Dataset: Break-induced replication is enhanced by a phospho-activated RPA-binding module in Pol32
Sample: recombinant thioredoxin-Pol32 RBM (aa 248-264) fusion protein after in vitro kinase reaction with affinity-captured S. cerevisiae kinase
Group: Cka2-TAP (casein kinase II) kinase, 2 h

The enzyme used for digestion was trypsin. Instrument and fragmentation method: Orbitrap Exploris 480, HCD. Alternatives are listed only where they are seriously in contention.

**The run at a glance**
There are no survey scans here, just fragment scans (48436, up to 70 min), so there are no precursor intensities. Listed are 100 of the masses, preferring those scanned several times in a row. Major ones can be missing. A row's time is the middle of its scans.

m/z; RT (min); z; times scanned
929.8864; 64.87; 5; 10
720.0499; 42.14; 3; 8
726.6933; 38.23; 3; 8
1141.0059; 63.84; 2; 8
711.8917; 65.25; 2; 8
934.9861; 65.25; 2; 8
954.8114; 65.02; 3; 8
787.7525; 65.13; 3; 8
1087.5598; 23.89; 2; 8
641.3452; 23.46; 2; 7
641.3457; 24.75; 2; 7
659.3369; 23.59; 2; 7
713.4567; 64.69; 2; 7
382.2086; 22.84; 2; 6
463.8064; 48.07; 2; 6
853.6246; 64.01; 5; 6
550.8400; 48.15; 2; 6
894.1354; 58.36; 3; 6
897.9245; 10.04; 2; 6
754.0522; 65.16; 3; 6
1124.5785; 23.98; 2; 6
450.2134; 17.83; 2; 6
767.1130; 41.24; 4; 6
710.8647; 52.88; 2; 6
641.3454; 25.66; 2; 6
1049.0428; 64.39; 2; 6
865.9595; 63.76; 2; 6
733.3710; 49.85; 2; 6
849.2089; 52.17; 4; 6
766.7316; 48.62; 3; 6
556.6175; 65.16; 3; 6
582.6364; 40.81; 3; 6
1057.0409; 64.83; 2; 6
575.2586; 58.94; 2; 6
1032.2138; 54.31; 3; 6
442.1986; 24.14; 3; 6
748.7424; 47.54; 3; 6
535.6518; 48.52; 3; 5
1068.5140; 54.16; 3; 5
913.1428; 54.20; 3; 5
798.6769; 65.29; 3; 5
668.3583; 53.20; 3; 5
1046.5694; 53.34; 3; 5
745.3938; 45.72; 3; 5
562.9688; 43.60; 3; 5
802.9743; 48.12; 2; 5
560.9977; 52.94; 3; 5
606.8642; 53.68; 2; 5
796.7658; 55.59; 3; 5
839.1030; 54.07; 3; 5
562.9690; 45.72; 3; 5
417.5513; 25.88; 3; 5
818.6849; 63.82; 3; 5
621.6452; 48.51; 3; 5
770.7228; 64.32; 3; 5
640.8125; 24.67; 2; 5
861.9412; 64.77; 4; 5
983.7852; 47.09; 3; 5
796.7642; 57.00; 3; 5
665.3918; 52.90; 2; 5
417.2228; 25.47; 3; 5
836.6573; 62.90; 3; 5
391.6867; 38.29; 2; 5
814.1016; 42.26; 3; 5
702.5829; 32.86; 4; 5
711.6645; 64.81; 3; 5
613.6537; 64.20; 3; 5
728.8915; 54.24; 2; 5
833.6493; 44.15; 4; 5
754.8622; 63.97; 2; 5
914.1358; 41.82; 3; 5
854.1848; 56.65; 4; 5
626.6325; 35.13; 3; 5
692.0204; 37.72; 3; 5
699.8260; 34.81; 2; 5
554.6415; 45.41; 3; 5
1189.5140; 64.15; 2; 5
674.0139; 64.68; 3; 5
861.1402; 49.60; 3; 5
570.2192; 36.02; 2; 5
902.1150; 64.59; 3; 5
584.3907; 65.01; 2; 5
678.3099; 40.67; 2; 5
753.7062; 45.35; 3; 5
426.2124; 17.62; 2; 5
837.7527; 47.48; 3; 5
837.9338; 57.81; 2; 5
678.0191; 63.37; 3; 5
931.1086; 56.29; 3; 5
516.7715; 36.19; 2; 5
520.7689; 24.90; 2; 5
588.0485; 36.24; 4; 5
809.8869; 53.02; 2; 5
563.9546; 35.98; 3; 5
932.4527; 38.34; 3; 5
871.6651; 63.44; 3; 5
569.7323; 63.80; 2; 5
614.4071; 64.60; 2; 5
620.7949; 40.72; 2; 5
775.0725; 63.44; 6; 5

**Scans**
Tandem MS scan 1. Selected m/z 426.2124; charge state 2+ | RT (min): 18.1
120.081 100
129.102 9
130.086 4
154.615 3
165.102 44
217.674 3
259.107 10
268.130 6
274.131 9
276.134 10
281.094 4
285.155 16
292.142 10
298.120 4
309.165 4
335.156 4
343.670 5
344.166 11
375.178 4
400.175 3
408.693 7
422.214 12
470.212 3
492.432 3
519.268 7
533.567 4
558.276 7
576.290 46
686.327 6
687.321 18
Fragment annotation: 576.290 is y4; 276.134 is b3; 120.081 is imm. F
Top hit: GFAIQC[Carbamidomethyl]R (confidence 45%)

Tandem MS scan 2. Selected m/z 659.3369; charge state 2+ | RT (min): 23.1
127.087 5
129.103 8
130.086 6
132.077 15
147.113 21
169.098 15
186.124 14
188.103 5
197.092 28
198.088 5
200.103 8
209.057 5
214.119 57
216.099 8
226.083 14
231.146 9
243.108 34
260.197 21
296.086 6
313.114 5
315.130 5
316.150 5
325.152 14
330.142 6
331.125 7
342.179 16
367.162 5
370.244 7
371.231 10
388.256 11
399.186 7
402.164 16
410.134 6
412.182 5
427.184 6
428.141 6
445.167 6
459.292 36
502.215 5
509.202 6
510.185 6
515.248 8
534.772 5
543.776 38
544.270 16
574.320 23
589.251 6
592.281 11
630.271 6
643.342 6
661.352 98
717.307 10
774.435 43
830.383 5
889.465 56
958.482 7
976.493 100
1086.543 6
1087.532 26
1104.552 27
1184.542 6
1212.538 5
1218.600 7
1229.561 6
Fragment annotation: 147.113 is y1; 260.197 is y2; 388.256 is y3; 459.292 is y4; 574.320 is y5; 661.352 is y6; 774.435 is y7; 889.465 is y8; 976.493 is y9; 1104.552 is y10; 1218.600 is y11; 214.119 is b2; 342.179 is b3; 129.103 is y1-H2O; 130.086 is y1-NH3; 370.244 is y3-H2O; 371.231 is y3-NH3; 643.342 is y6-H2O; 958.482 is y9-H2O; 1086.543 is y10-H2O; 1087.532 is y10-NH3; 543.776 is y10-H2O++; 544.270 is y10-NH3++; 197.092 is b2-NH3; 325.152 is b3-NH3; 412.182 is b4-NH3; 186.124 is a2; 188.103 is internal-QS-CO; 198.088 is internal-QS-H2O; 200.103 is internal-AQ; 216.099 is internal-QS; 243.108 is internal-NQ; 313.114 is internal-QSD-H2O; 315.130 is internal-DAQ; 316.150 is internal-SDI; 330.142 is internal-NQS; 331.125 is internal-QSD; 402.164 is internal-SDAQ; 445.167 is internal-NQSD
Top hit: VNQSDISDAQIK (confidence 99%)

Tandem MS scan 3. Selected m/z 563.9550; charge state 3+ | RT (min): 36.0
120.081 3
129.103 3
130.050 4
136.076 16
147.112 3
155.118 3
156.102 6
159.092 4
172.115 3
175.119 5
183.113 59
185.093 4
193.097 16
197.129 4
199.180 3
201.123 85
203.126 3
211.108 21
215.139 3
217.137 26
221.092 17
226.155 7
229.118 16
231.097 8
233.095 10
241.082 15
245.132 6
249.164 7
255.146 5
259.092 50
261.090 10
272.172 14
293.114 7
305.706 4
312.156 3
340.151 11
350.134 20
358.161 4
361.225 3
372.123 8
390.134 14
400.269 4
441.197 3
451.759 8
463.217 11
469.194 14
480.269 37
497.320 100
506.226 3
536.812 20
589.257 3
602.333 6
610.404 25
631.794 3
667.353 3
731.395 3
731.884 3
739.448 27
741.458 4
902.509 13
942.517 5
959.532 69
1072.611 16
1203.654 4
Fragment annotation: 175.119 is y1; 272.172 is y2; 400.269 is y3; 497.320 is y4; 249.164 is y4++; 610.404 is y5; 305.706 is y5++; 739.448 is y6; 902.509 is y7; 451.759 is y7++; 959.532 is y8; 480.269 is y8++; 1072.611 is y9; 536.812 is y9++; 1203.654 is y10; 602.333 is y10++; 229.118 is b2; 358.161 is b3; 255.146 is y2-NH3; 361.225 is y6-H2O++; 211.108 is b2-H2O; 340.151 is b3-H2O; 469.194 is b4-H2O; 201.123 is a2; 193.097 is internal-GY-CO; 217.137 is internal-MI-CO; 221.092 is internal-GY; 226.155 is internal-PK; 231.097 is internal-EE-CO; 233.095 is internal-EM-CO; 241.082 is internal-EE-H2O; 245.132 is internal-MI; 259.092 is internal-EE; 261.090 is internal-EM; 293.114 is internal-YE; 350.134 is internal-GYE; 372.123 is internal-EEM-H2O; 390.134 is internal-EEM; 463.217 is internal-IGYE; 136.076 is imm. Y
Top hit: EVEEMIGYEIPKPR (confidence 99%)

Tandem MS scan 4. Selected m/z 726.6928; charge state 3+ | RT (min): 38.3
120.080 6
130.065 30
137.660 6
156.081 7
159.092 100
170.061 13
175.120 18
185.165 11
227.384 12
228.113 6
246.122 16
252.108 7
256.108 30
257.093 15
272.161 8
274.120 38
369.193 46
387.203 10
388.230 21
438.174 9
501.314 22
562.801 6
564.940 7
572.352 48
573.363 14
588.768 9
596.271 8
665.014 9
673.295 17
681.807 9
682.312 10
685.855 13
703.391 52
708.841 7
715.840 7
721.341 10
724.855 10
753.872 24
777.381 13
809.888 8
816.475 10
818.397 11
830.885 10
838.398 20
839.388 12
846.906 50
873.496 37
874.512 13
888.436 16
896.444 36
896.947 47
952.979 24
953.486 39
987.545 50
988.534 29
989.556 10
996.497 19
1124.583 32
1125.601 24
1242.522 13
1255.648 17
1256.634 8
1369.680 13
Fragment annotation: 175.120 is y1; 388.230 is y4; 501.314 is y5; 572.352 is y6; 703.391 is y7; 816.475 is y8; 873.496 is y9; 987.545 is y10; 1124.583 is y11; 562.801 is y11++; 1255.648 is y12; 1369.680 is y13; 753.872 is y14++; 818.397 is y15++; 846.906 is y16++; 896.444 is y17++; 952.979 is y18++; 996.497 is y19++; 274.120 is b2; 387.203 is b3; 596.271 is b10++; 681.807 is b12++; 839.388 is b15++; 809.888 is y15-NH3++; 838.398 is y16-NH3++; 256.108 is b2-H2O; 369.193 is b3-H2O; 673.295 is b12-NH3++; 830.885 is b15-NH3++; 246.122 is a2; 252.108 is internal-HN; 438.174 is internal-GEHN; 159.092 is imm. W; 682.312 is b12++ iso1; 896.947 is y17++ iso1; 953.486 is y18++ iso1
Top hit: WSLVGEHNMHNGLMAIAAAR (confidence 99%)

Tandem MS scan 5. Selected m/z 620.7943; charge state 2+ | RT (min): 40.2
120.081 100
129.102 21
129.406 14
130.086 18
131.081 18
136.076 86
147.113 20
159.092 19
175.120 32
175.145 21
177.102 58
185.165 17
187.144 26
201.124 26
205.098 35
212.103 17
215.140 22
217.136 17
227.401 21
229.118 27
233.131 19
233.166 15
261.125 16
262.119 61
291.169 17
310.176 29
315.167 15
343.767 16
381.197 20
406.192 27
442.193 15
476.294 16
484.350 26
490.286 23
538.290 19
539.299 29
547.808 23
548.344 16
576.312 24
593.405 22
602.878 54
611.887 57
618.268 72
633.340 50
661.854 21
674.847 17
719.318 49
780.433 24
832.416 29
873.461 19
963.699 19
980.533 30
Fragment annotation: 147.113 is y1; 291.169 is y3; 406.192 is y4; 618.268 is y6; 719.318 is y7; 832.416 is y8; 205.098 is b2; 262.119 is b3; 129.102 is y1-H2O; 130.086 is y1-NH3; 177.102 is a2; 120.081 is imm. F
Top hit: GFGFITPDDGSK (confidence 99%)

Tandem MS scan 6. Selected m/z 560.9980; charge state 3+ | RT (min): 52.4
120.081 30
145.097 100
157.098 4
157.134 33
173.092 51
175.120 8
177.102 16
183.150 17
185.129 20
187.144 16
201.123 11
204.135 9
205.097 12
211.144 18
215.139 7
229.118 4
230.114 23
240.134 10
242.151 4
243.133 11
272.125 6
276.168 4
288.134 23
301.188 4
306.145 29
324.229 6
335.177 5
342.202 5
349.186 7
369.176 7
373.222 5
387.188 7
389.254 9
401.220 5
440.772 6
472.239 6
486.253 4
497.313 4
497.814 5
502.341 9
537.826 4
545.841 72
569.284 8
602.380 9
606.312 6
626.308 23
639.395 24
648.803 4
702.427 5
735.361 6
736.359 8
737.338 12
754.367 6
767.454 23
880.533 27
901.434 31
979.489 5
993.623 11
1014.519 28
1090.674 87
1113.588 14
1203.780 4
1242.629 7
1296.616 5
Fragment annotation: 175.120 is y1; 276.168 is y2; 389.254 is y3; 502.341 is y4; 639.395 is y5; 767.454 is y6; 880.533 is y7; 440.772 is y7++; 993.623 is y8; 497.313 is y8++; 1090.674 is y9; 545.841 is y9++; 602.380 is y10++; 173.092 is b2; 230.114 is b3; 145.097 is a2; 177.102 is internal-GF-CO; 183.150 is internal-LP-CO; 187.144 is internal-TL-CO; 205.097 is internal-GF; 211.144 is internal-LP; 215.139 is internal-TL; 242.151 is internal-LQ; 288.134 is internal-GFT-H2O; 306.145 is internal-GFT; 324.229 is internal-LPL; 702.427 is internal-PLLQHL; 120.081 is imm. F; 497.814 is y8++ iso1
Top hit: TAGFTLPLLQHLITR (confidence 99%)
Probable co-eluting peptide: VGDLSTEMIEHFFR (3+), giving 157.098 is b2; 272.125 is b3; 472.239 is b5; 606.312 is y4; 735.361 is y5; 979.489 is y7

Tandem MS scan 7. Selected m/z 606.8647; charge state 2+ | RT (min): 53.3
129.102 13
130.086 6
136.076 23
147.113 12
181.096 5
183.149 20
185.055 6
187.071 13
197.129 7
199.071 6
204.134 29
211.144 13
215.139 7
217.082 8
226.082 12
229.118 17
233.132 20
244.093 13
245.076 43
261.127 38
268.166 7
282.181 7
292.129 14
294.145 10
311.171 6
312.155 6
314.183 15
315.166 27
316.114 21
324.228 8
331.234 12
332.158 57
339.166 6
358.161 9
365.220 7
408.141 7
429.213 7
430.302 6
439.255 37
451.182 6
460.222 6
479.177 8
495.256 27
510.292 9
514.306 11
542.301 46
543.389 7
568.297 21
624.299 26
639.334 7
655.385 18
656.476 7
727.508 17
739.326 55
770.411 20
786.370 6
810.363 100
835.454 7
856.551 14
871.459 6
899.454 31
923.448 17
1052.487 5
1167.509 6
Fragment annotation: 147.113 is y1; 331.234 is y3; 430.302 is y4; 543.389 is y5; 656.476 is y6; 727.508 is y7; 856.551 is y8; 244.093 is b2; 129.102 is y1-H2O; 130.086 is y1-NH3; 226.082 is b2-H2O; 339.166 is b3-H2O
Top hit: ENLEALLVALK (confidence 90%)

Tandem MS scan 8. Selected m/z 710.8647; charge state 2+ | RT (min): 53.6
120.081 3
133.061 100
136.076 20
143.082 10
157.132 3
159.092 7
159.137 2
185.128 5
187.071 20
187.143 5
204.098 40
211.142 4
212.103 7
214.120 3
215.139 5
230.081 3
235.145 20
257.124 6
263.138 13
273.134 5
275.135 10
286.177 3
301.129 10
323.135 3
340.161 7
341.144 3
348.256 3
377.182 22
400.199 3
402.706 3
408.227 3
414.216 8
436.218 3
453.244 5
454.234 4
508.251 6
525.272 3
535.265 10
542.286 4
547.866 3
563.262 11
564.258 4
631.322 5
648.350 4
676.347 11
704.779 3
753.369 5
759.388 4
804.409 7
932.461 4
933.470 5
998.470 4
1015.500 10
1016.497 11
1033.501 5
Fragment annotation: 133.061 is y1; 204.098 is y2; 275.135 is y3; 263.138 is b2; 377.182 is b3; 563.262 is b4; 676.347 is b5; 804.409 is b6; 932.461 is b7; 1033.501 is b8; 187.071 is y2-NH3; 257.124 is y3-H2O; 1015.500 is b8-H2O; 235.145 is a2; 535.265 is a4; 648.350 is a5; 143.082 is internal-AA; 157.132 is internal-IA-CO; 185.128 is internal-IA; 187.143 is internal-TI-CO; 214.120 is internal-VN; 215.139 is internal-TI; 273.134 is internal-NW-CO; 286.177 is internal-TIA; 301.129 is internal-NW; 400.199 is internal-VNW; 414.216 is internal-NWI; 136.076 is imm. Y; 159.092 is imm. W; 1016.497 is b8-H2O iso1
Top hit: YVNWIQQTIAAN (confidence 99%)

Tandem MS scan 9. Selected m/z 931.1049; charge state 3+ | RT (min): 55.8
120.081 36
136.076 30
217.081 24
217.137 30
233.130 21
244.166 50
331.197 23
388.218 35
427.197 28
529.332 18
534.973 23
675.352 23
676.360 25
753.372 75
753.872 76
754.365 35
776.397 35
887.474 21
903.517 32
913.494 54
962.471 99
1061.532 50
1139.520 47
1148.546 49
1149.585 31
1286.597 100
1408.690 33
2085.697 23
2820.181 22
Fragment annotation: 244.166 is y2; 331.197 is y3; 388.218 is y4; 675.352 is y7; 776.397 is y8; 962.471 is y10; 1061.532 is y11; 1148.546 is y12; 1408.690 is y14; 753.372 is y15++; 217.081 is b2; 1139.520 is b9; 1286.597 is b10; 120.081 is imm. F; 136.076 is imm. Y; 753.872 is y15++ iso1
Top hit: TDTFLFHYNFPPYSVGETGMVGSPK (confidence 99%)

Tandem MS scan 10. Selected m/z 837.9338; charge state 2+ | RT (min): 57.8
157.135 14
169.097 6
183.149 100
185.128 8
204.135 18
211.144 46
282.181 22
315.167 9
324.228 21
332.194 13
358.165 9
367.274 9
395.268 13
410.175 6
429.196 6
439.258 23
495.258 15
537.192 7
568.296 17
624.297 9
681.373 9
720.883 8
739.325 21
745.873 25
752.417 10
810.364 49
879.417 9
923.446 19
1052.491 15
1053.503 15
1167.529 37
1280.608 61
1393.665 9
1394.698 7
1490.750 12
Fragment annotation: 204.135 is y2; 332.194 is y3; 495.258 is y4; 624.297 is y5; 739.325 is y6; 810.364 is y7; 923.446 is y8; 1052.491 is y9; 1167.529 is y10; 1280.608 is y11; 1393.665 is y12; 1490.750 is y13; 745.873 is y13++; 185.128 is b2; 282.181 is b3; 395.268 is b4; 752.417 is b7; 315.167 is y3-NH3; 157.135 is a2; 367.274 is a4; 169.097 is internal-AP; 183.149 is internal-PI-CO; 211.144 is internal-PI; 324.228 is internal-PIL; 429.196 is internal-DEIA; 439.258 is internal-PILD; 568.296 is internal-PILDE; 1053.503 is y9 iso1
Top hit: IAPILDEIADEYQGK (confidence 99%)

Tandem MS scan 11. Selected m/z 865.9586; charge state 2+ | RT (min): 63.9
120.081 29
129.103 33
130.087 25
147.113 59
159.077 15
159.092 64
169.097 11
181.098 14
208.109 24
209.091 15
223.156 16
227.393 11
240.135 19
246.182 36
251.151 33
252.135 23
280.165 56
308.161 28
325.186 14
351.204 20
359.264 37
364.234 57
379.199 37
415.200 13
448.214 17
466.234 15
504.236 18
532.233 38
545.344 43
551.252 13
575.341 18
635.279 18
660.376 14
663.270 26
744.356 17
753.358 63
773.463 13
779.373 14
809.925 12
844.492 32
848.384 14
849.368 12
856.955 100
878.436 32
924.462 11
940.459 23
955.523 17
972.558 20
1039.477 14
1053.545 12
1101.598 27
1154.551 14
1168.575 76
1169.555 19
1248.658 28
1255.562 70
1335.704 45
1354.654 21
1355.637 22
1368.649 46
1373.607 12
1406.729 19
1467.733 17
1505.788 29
Fragment annotation: 147.113 is y1; 246.182 is y2; 359.264 is y3; 545.344 is y4; 660.376 is y5; 773.463 is y6; 844.492 is y7; 972.558 is y8; 1101.598 is y9; 1248.658 is y10; 1335.704 is y11; 1406.729 is y12; 1505.788 is y13; 325.186 is b3; 129.103 is y1-H2O; 130.087 is y1-NH3; 955.523 is y8-NH3; 208.109 is b2-H2O; 209.091 is b2-NH3; 308.161 is b3-NH3; 379.199 is b4-NH3; 466.234 is b5-NH3; 940.459 is b9-H2O; 1053.545 is b10-H2O; 1168.575 is b11-H2O; 1169.555 is b11-NH3; 1354.654 is b12-H2O; 1355.637 is b12-NH3; 1467.733 is b13-H2O; 856.955 is precursor-H2O++; 159.077 is internal-AS; 415.200 is internal-LDW; 120.081 is imm. F; 159.092 is imm. W
Top hit: QPVASFEQALDWLVK (confidence 99%)
Probable co-eluting peptide: IIHLTDDSFDTDVLK (2+), giving 364.234 is b3; 575.341 is y5; 924.462 is y8; 1255.562 is y11; 1368.649 is y12

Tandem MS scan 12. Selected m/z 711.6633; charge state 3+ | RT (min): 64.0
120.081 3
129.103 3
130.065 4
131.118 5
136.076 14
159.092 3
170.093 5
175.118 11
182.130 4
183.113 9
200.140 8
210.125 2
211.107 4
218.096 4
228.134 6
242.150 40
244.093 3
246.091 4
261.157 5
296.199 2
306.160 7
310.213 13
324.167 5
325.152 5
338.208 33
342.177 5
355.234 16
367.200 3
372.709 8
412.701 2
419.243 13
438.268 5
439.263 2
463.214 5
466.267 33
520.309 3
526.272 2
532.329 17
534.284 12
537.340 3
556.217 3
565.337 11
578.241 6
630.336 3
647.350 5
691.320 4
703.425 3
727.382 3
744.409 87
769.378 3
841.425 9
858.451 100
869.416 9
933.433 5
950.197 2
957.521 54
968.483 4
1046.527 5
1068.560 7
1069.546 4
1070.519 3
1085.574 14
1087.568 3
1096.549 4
Fragment annotation: 261.157 is y2; 463.214 is y4; 578.241 is y5; 691.320 is y6; 933.433 is y8; 1046.527 is y9; 246.091 is b2; 129.103 is y1-H2O; 218.096 is a2; 136.076 is imm. Y
Top hit: NMSTYVDYIINQIDSDNK (confidence 90%)

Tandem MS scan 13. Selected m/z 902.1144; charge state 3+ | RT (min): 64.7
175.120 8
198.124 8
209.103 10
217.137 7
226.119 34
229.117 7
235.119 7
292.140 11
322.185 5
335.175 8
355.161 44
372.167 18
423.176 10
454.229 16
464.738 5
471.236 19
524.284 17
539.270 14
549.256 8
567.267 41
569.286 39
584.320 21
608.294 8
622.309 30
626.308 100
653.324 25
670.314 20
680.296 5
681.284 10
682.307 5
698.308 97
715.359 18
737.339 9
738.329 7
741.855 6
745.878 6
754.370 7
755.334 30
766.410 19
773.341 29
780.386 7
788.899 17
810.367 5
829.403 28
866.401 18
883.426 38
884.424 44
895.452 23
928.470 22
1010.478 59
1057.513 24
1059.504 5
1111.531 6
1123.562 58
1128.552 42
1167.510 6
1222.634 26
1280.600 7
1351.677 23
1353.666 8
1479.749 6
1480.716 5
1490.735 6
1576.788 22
Fragment annotation: 175.120 is y1; 322.185 is y2; 524.284 is y4; 653.324 is y5; 766.410 is y6; 895.452 is y7; 1010.478 is y8; 1123.562 is y9; 1222.634 is y10; 1351.677 is y11; 1576.788 is y13; 788.899 is y13++; 209.103 is b2; 372.167 is b3; 471.236 is b4; 584.320 is b5; 715.359 is b6; 829.403 is b7; 928.470 is b8; 464.738 is b8++; 1057.513 is b9; 1128.552 is b10; 1353.666 is b12; 741.855 is b13++; 780.386 is y13-NH3++; 1111.531 is b10-NH3; 198.124 is internal-PQ-CO; 226.119 is internal-PQ; 229.117 is internal-VE; 355.161 is internal-PQE; 454.229 is internal-PQEV
Top hit: AHYVLMNVEAPQEVIDELETTFR (confidence 99%)

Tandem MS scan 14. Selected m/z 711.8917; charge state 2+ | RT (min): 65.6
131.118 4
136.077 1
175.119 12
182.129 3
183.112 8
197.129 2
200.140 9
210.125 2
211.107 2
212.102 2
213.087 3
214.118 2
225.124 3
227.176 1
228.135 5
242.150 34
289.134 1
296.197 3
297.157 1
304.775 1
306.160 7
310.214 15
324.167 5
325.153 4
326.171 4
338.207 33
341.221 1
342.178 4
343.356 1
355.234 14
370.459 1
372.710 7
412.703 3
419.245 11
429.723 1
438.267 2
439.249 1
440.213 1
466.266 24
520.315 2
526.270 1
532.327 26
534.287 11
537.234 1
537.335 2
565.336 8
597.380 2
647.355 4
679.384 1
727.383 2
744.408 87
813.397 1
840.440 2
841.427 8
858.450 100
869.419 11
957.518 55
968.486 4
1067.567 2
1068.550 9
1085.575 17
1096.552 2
Fragment annotation: 175.119 is y1; 306.160 is y2; 419.245 is y3; 532.327 is y4; 647.355 is y5; 744.408 is y6; 372.710 is y6++; 858.450 is y7; 957.518 is y8; 1085.575 is y9; 225.124 is b2; 338.207 is b3; 466.266 is b4; 565.336 is b5; 679.384 is b6; 289.134 is y2-NH3; 727.383 is y6-NH3; 840.440 is y7-H2O; 841.427 is y7-NH3; 1067.567 is y9-H2O; 1068.550 is y9-NH3; 534.287 is y9-H2O++; 197.129 is a2; 310.214 is a3; 200.140 is internal-QV-CO; 212.102 is internal-NP; 213.087 is internal-PD; 214.118 is internal-VN; 227.176 is internal-LI; 228.135 is internal-QV; 242.150 is internal-IQ; 326.171 is internal-PDI; 341.221 is internal-IQV; 342.178 is internal-QVN; 355.234 is internal-LIQ; 440.213 is internal-NPDI
Top hit: [Gln->pyro-Glu]-QLIQVNPDILMR (confidence 99%)

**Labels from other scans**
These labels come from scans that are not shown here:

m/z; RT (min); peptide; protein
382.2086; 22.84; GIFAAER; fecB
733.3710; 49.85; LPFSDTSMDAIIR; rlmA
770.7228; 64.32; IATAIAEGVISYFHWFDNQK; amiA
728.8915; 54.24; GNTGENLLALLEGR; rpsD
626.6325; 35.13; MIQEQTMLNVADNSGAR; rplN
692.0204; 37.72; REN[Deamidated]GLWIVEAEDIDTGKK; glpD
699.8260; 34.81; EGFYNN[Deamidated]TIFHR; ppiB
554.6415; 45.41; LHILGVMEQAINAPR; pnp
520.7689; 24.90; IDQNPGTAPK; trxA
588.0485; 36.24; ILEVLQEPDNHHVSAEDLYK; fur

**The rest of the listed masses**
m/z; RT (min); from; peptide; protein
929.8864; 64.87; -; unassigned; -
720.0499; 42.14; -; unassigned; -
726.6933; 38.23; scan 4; WSLVGEHNMHNGLMAIAAAR; mpl
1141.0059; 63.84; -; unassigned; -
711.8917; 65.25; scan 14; [Gln->pyro-Glu]-QLIQVNPDILMR; crp
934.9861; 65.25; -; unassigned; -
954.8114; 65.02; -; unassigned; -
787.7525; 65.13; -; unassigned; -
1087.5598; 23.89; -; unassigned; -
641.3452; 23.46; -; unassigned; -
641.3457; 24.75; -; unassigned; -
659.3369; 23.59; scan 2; VNQSDISDAQIK; yqjI
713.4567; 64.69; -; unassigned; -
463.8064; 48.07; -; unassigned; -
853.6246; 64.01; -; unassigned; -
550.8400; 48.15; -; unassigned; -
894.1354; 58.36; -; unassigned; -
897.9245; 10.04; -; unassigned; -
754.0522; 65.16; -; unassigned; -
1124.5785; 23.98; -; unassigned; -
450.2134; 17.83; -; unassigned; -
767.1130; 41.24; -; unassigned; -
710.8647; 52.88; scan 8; YVNWIQQTIAAN; Trypsin (P00761) of Sus scrofa, a contaminant
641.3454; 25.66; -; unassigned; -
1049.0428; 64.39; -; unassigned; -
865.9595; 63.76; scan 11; QPVASFEQALDWLVK; gyrB
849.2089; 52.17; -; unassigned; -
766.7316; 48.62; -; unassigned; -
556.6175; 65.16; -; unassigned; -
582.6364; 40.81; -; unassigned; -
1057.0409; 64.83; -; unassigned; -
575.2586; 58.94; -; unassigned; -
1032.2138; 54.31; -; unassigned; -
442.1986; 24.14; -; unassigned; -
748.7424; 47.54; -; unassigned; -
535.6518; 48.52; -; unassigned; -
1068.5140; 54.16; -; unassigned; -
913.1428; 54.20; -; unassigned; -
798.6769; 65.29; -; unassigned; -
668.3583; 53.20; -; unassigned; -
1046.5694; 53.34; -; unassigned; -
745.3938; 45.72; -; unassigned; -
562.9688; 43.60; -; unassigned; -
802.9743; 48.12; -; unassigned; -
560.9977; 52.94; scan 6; TAGFTLPLLQHLITR; rhlE
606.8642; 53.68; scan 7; ENLEALLVALK; rplA
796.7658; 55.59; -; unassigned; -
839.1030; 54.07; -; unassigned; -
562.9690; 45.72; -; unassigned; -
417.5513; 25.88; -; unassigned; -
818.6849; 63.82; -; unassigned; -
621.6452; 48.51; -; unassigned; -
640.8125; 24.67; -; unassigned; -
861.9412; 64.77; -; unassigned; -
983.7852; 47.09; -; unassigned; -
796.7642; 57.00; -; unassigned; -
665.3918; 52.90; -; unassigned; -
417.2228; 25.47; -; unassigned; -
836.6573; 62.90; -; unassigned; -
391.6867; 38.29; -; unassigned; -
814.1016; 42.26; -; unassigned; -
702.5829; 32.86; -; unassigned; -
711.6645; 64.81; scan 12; NMSTYVDYIINQIDSDNK; ompF
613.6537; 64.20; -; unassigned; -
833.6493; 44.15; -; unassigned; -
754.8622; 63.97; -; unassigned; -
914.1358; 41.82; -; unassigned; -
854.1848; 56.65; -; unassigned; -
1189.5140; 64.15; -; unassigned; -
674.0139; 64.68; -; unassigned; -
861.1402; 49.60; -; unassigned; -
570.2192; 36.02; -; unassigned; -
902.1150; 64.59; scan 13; AHYVLMNVEAPQEVIDELETTFR; rpsF
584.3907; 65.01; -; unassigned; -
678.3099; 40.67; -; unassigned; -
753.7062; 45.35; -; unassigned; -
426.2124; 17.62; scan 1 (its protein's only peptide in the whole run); GFAIQC[Carbamidomethyl]R (only a guess); PYC1, if the peptide is right (rests on one peptide)
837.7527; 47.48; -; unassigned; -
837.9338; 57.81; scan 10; IAPILDEIADEYQGK; trxA
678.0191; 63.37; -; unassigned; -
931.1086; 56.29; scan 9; TDTFLFHYNFPPYSVGETGMVGSPK; pnp
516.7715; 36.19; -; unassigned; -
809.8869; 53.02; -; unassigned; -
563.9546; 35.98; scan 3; EVEEMIGYEIPKPR; ptsP
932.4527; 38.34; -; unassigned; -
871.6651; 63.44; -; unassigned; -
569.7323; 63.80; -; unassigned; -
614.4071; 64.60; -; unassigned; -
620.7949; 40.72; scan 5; GFGFITPDDGSK; cspA (or a close relative)
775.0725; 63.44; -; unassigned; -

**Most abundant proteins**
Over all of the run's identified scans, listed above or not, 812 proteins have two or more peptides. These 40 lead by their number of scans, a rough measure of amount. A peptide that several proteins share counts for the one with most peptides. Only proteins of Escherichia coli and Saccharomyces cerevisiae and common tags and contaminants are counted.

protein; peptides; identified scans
Thioredoxin 1 (trxA, P0AA27); 61; 945
cAMP-activated global transcriptional regulator CRP (crp, P0ACK0); 58; 276
UDP-N-acetylmuramate--L-alanyl-gamma-D-glutamyl-meso-2,6-diaminoheptandioate ligase (mpl, P37773); 55; 172
Phosphoenolpyruvate-dependent phosphotransferase system (ptsP, P37177); 77; 139
Bifunctional uridylyltransferase/uridylyl-removing enzyme (glnD, P27249); 62; 126
FKBP-type peptidyl-prolyl cis-trans isomerase SlyD (slyD, P0A9L1); 21; 112
Trypsin (P00761, Sus scrofa), a common contaminant; 33; 96
Chaperone protein DnaK (dnaK, P0A6Z0); 44; 78
Peptidyl-prolyl cis-trans isomerase A (ppiA, P0AFL5); 34; 76
Aerobic glycerol-3-phosphate dehydrogenase (glpD, P13035); 38; 75
Peptidyl-prolyl cis-trans isomerase B (ppiB, P23869); 24; 65
Bifunctional polymyxin resistance protein ArnA (arnA, P77398); 45; 60
Ferric uptake regulation protein (fur, P0A9B1); 26; 60
Quinone-dependent D-lactate dehydrogenase (dld, P06149); 33; 48
Polyribonucleotide nucleotidyltransferase (pnp, Q8X9M3); 26; 47
PTS system galactitol-specific EIIA component (gatA, P69814); 23; 47
23S rRNA (guanine(745)-N(1))-methyltransferase (rlmA, P36999); 26; 45
UPF0047 protein YjbQ (yjbQ, P0AF49); 23; 45
Pyruvate dehydrogenase E1 component (aceE, P0AFG9); 36; 42
Ribosomal small subunit pseudouridine synthase A (rsuA, P0AA45); 23; 42
Transcription termination factor Rho (rho, P0AG32); 27; 40
ATP synthase subunit alpha (atpA, P0ABB2); 27; 38
Bifunctional aldehyde-alcohol dehydrogenase AdhE (adhE, P0A9Q8); 26; 37
Dihydrolipoyllysine-residue acetyltransferase component of pyruvate dehydrogenase complex (aceF, P06959); 25; 37
Nickel-responsive regulator (nikR, P0A6Z8); 16; 36
ATP-dependent RNA helicase RhlE (rhlE, P25888); 21; 34
DNA gyrase subunit B (gyrB, P0AES7); 20; 34
Elongation factor Tu (tufA, P0A6N3); 19; 33
Small ribosomal subunit protein bS1 (rpsA, P0AG69); 22; 32
Large ribosomal subunit protein uL2 (rplB, P60424); 20; 32
Methionine synthase (metH, P13009); 26; 31
Tol-Pal system protein TolB (tolB, P0A857); 18; 31
Outer membrane protein A (ompA, P0A911); 15; 31
DNA-directed RNA polymerase subunit beta' (rpoC, P0A8T8); 28; 28
DNA-directed RNA polymerase subunit beta (rpoB, P0A8V4); 25; 28
Elongation factor G (fusA, P0A6N0); 19; 28
Translation initiation factor IF-2 (infB, P0A706); 23; 27
GTP cyclohydrolase 1 (folE, P0A6T7); 19; 27
Small ribosomal subunit protein RACK1 (ASC1, P38011, Saccharomyces cerevisiae); 13; 27
Cytochrome bd-I ubiquinol oxidase subunit 1 (cydA, P0ABJ9); 20; 26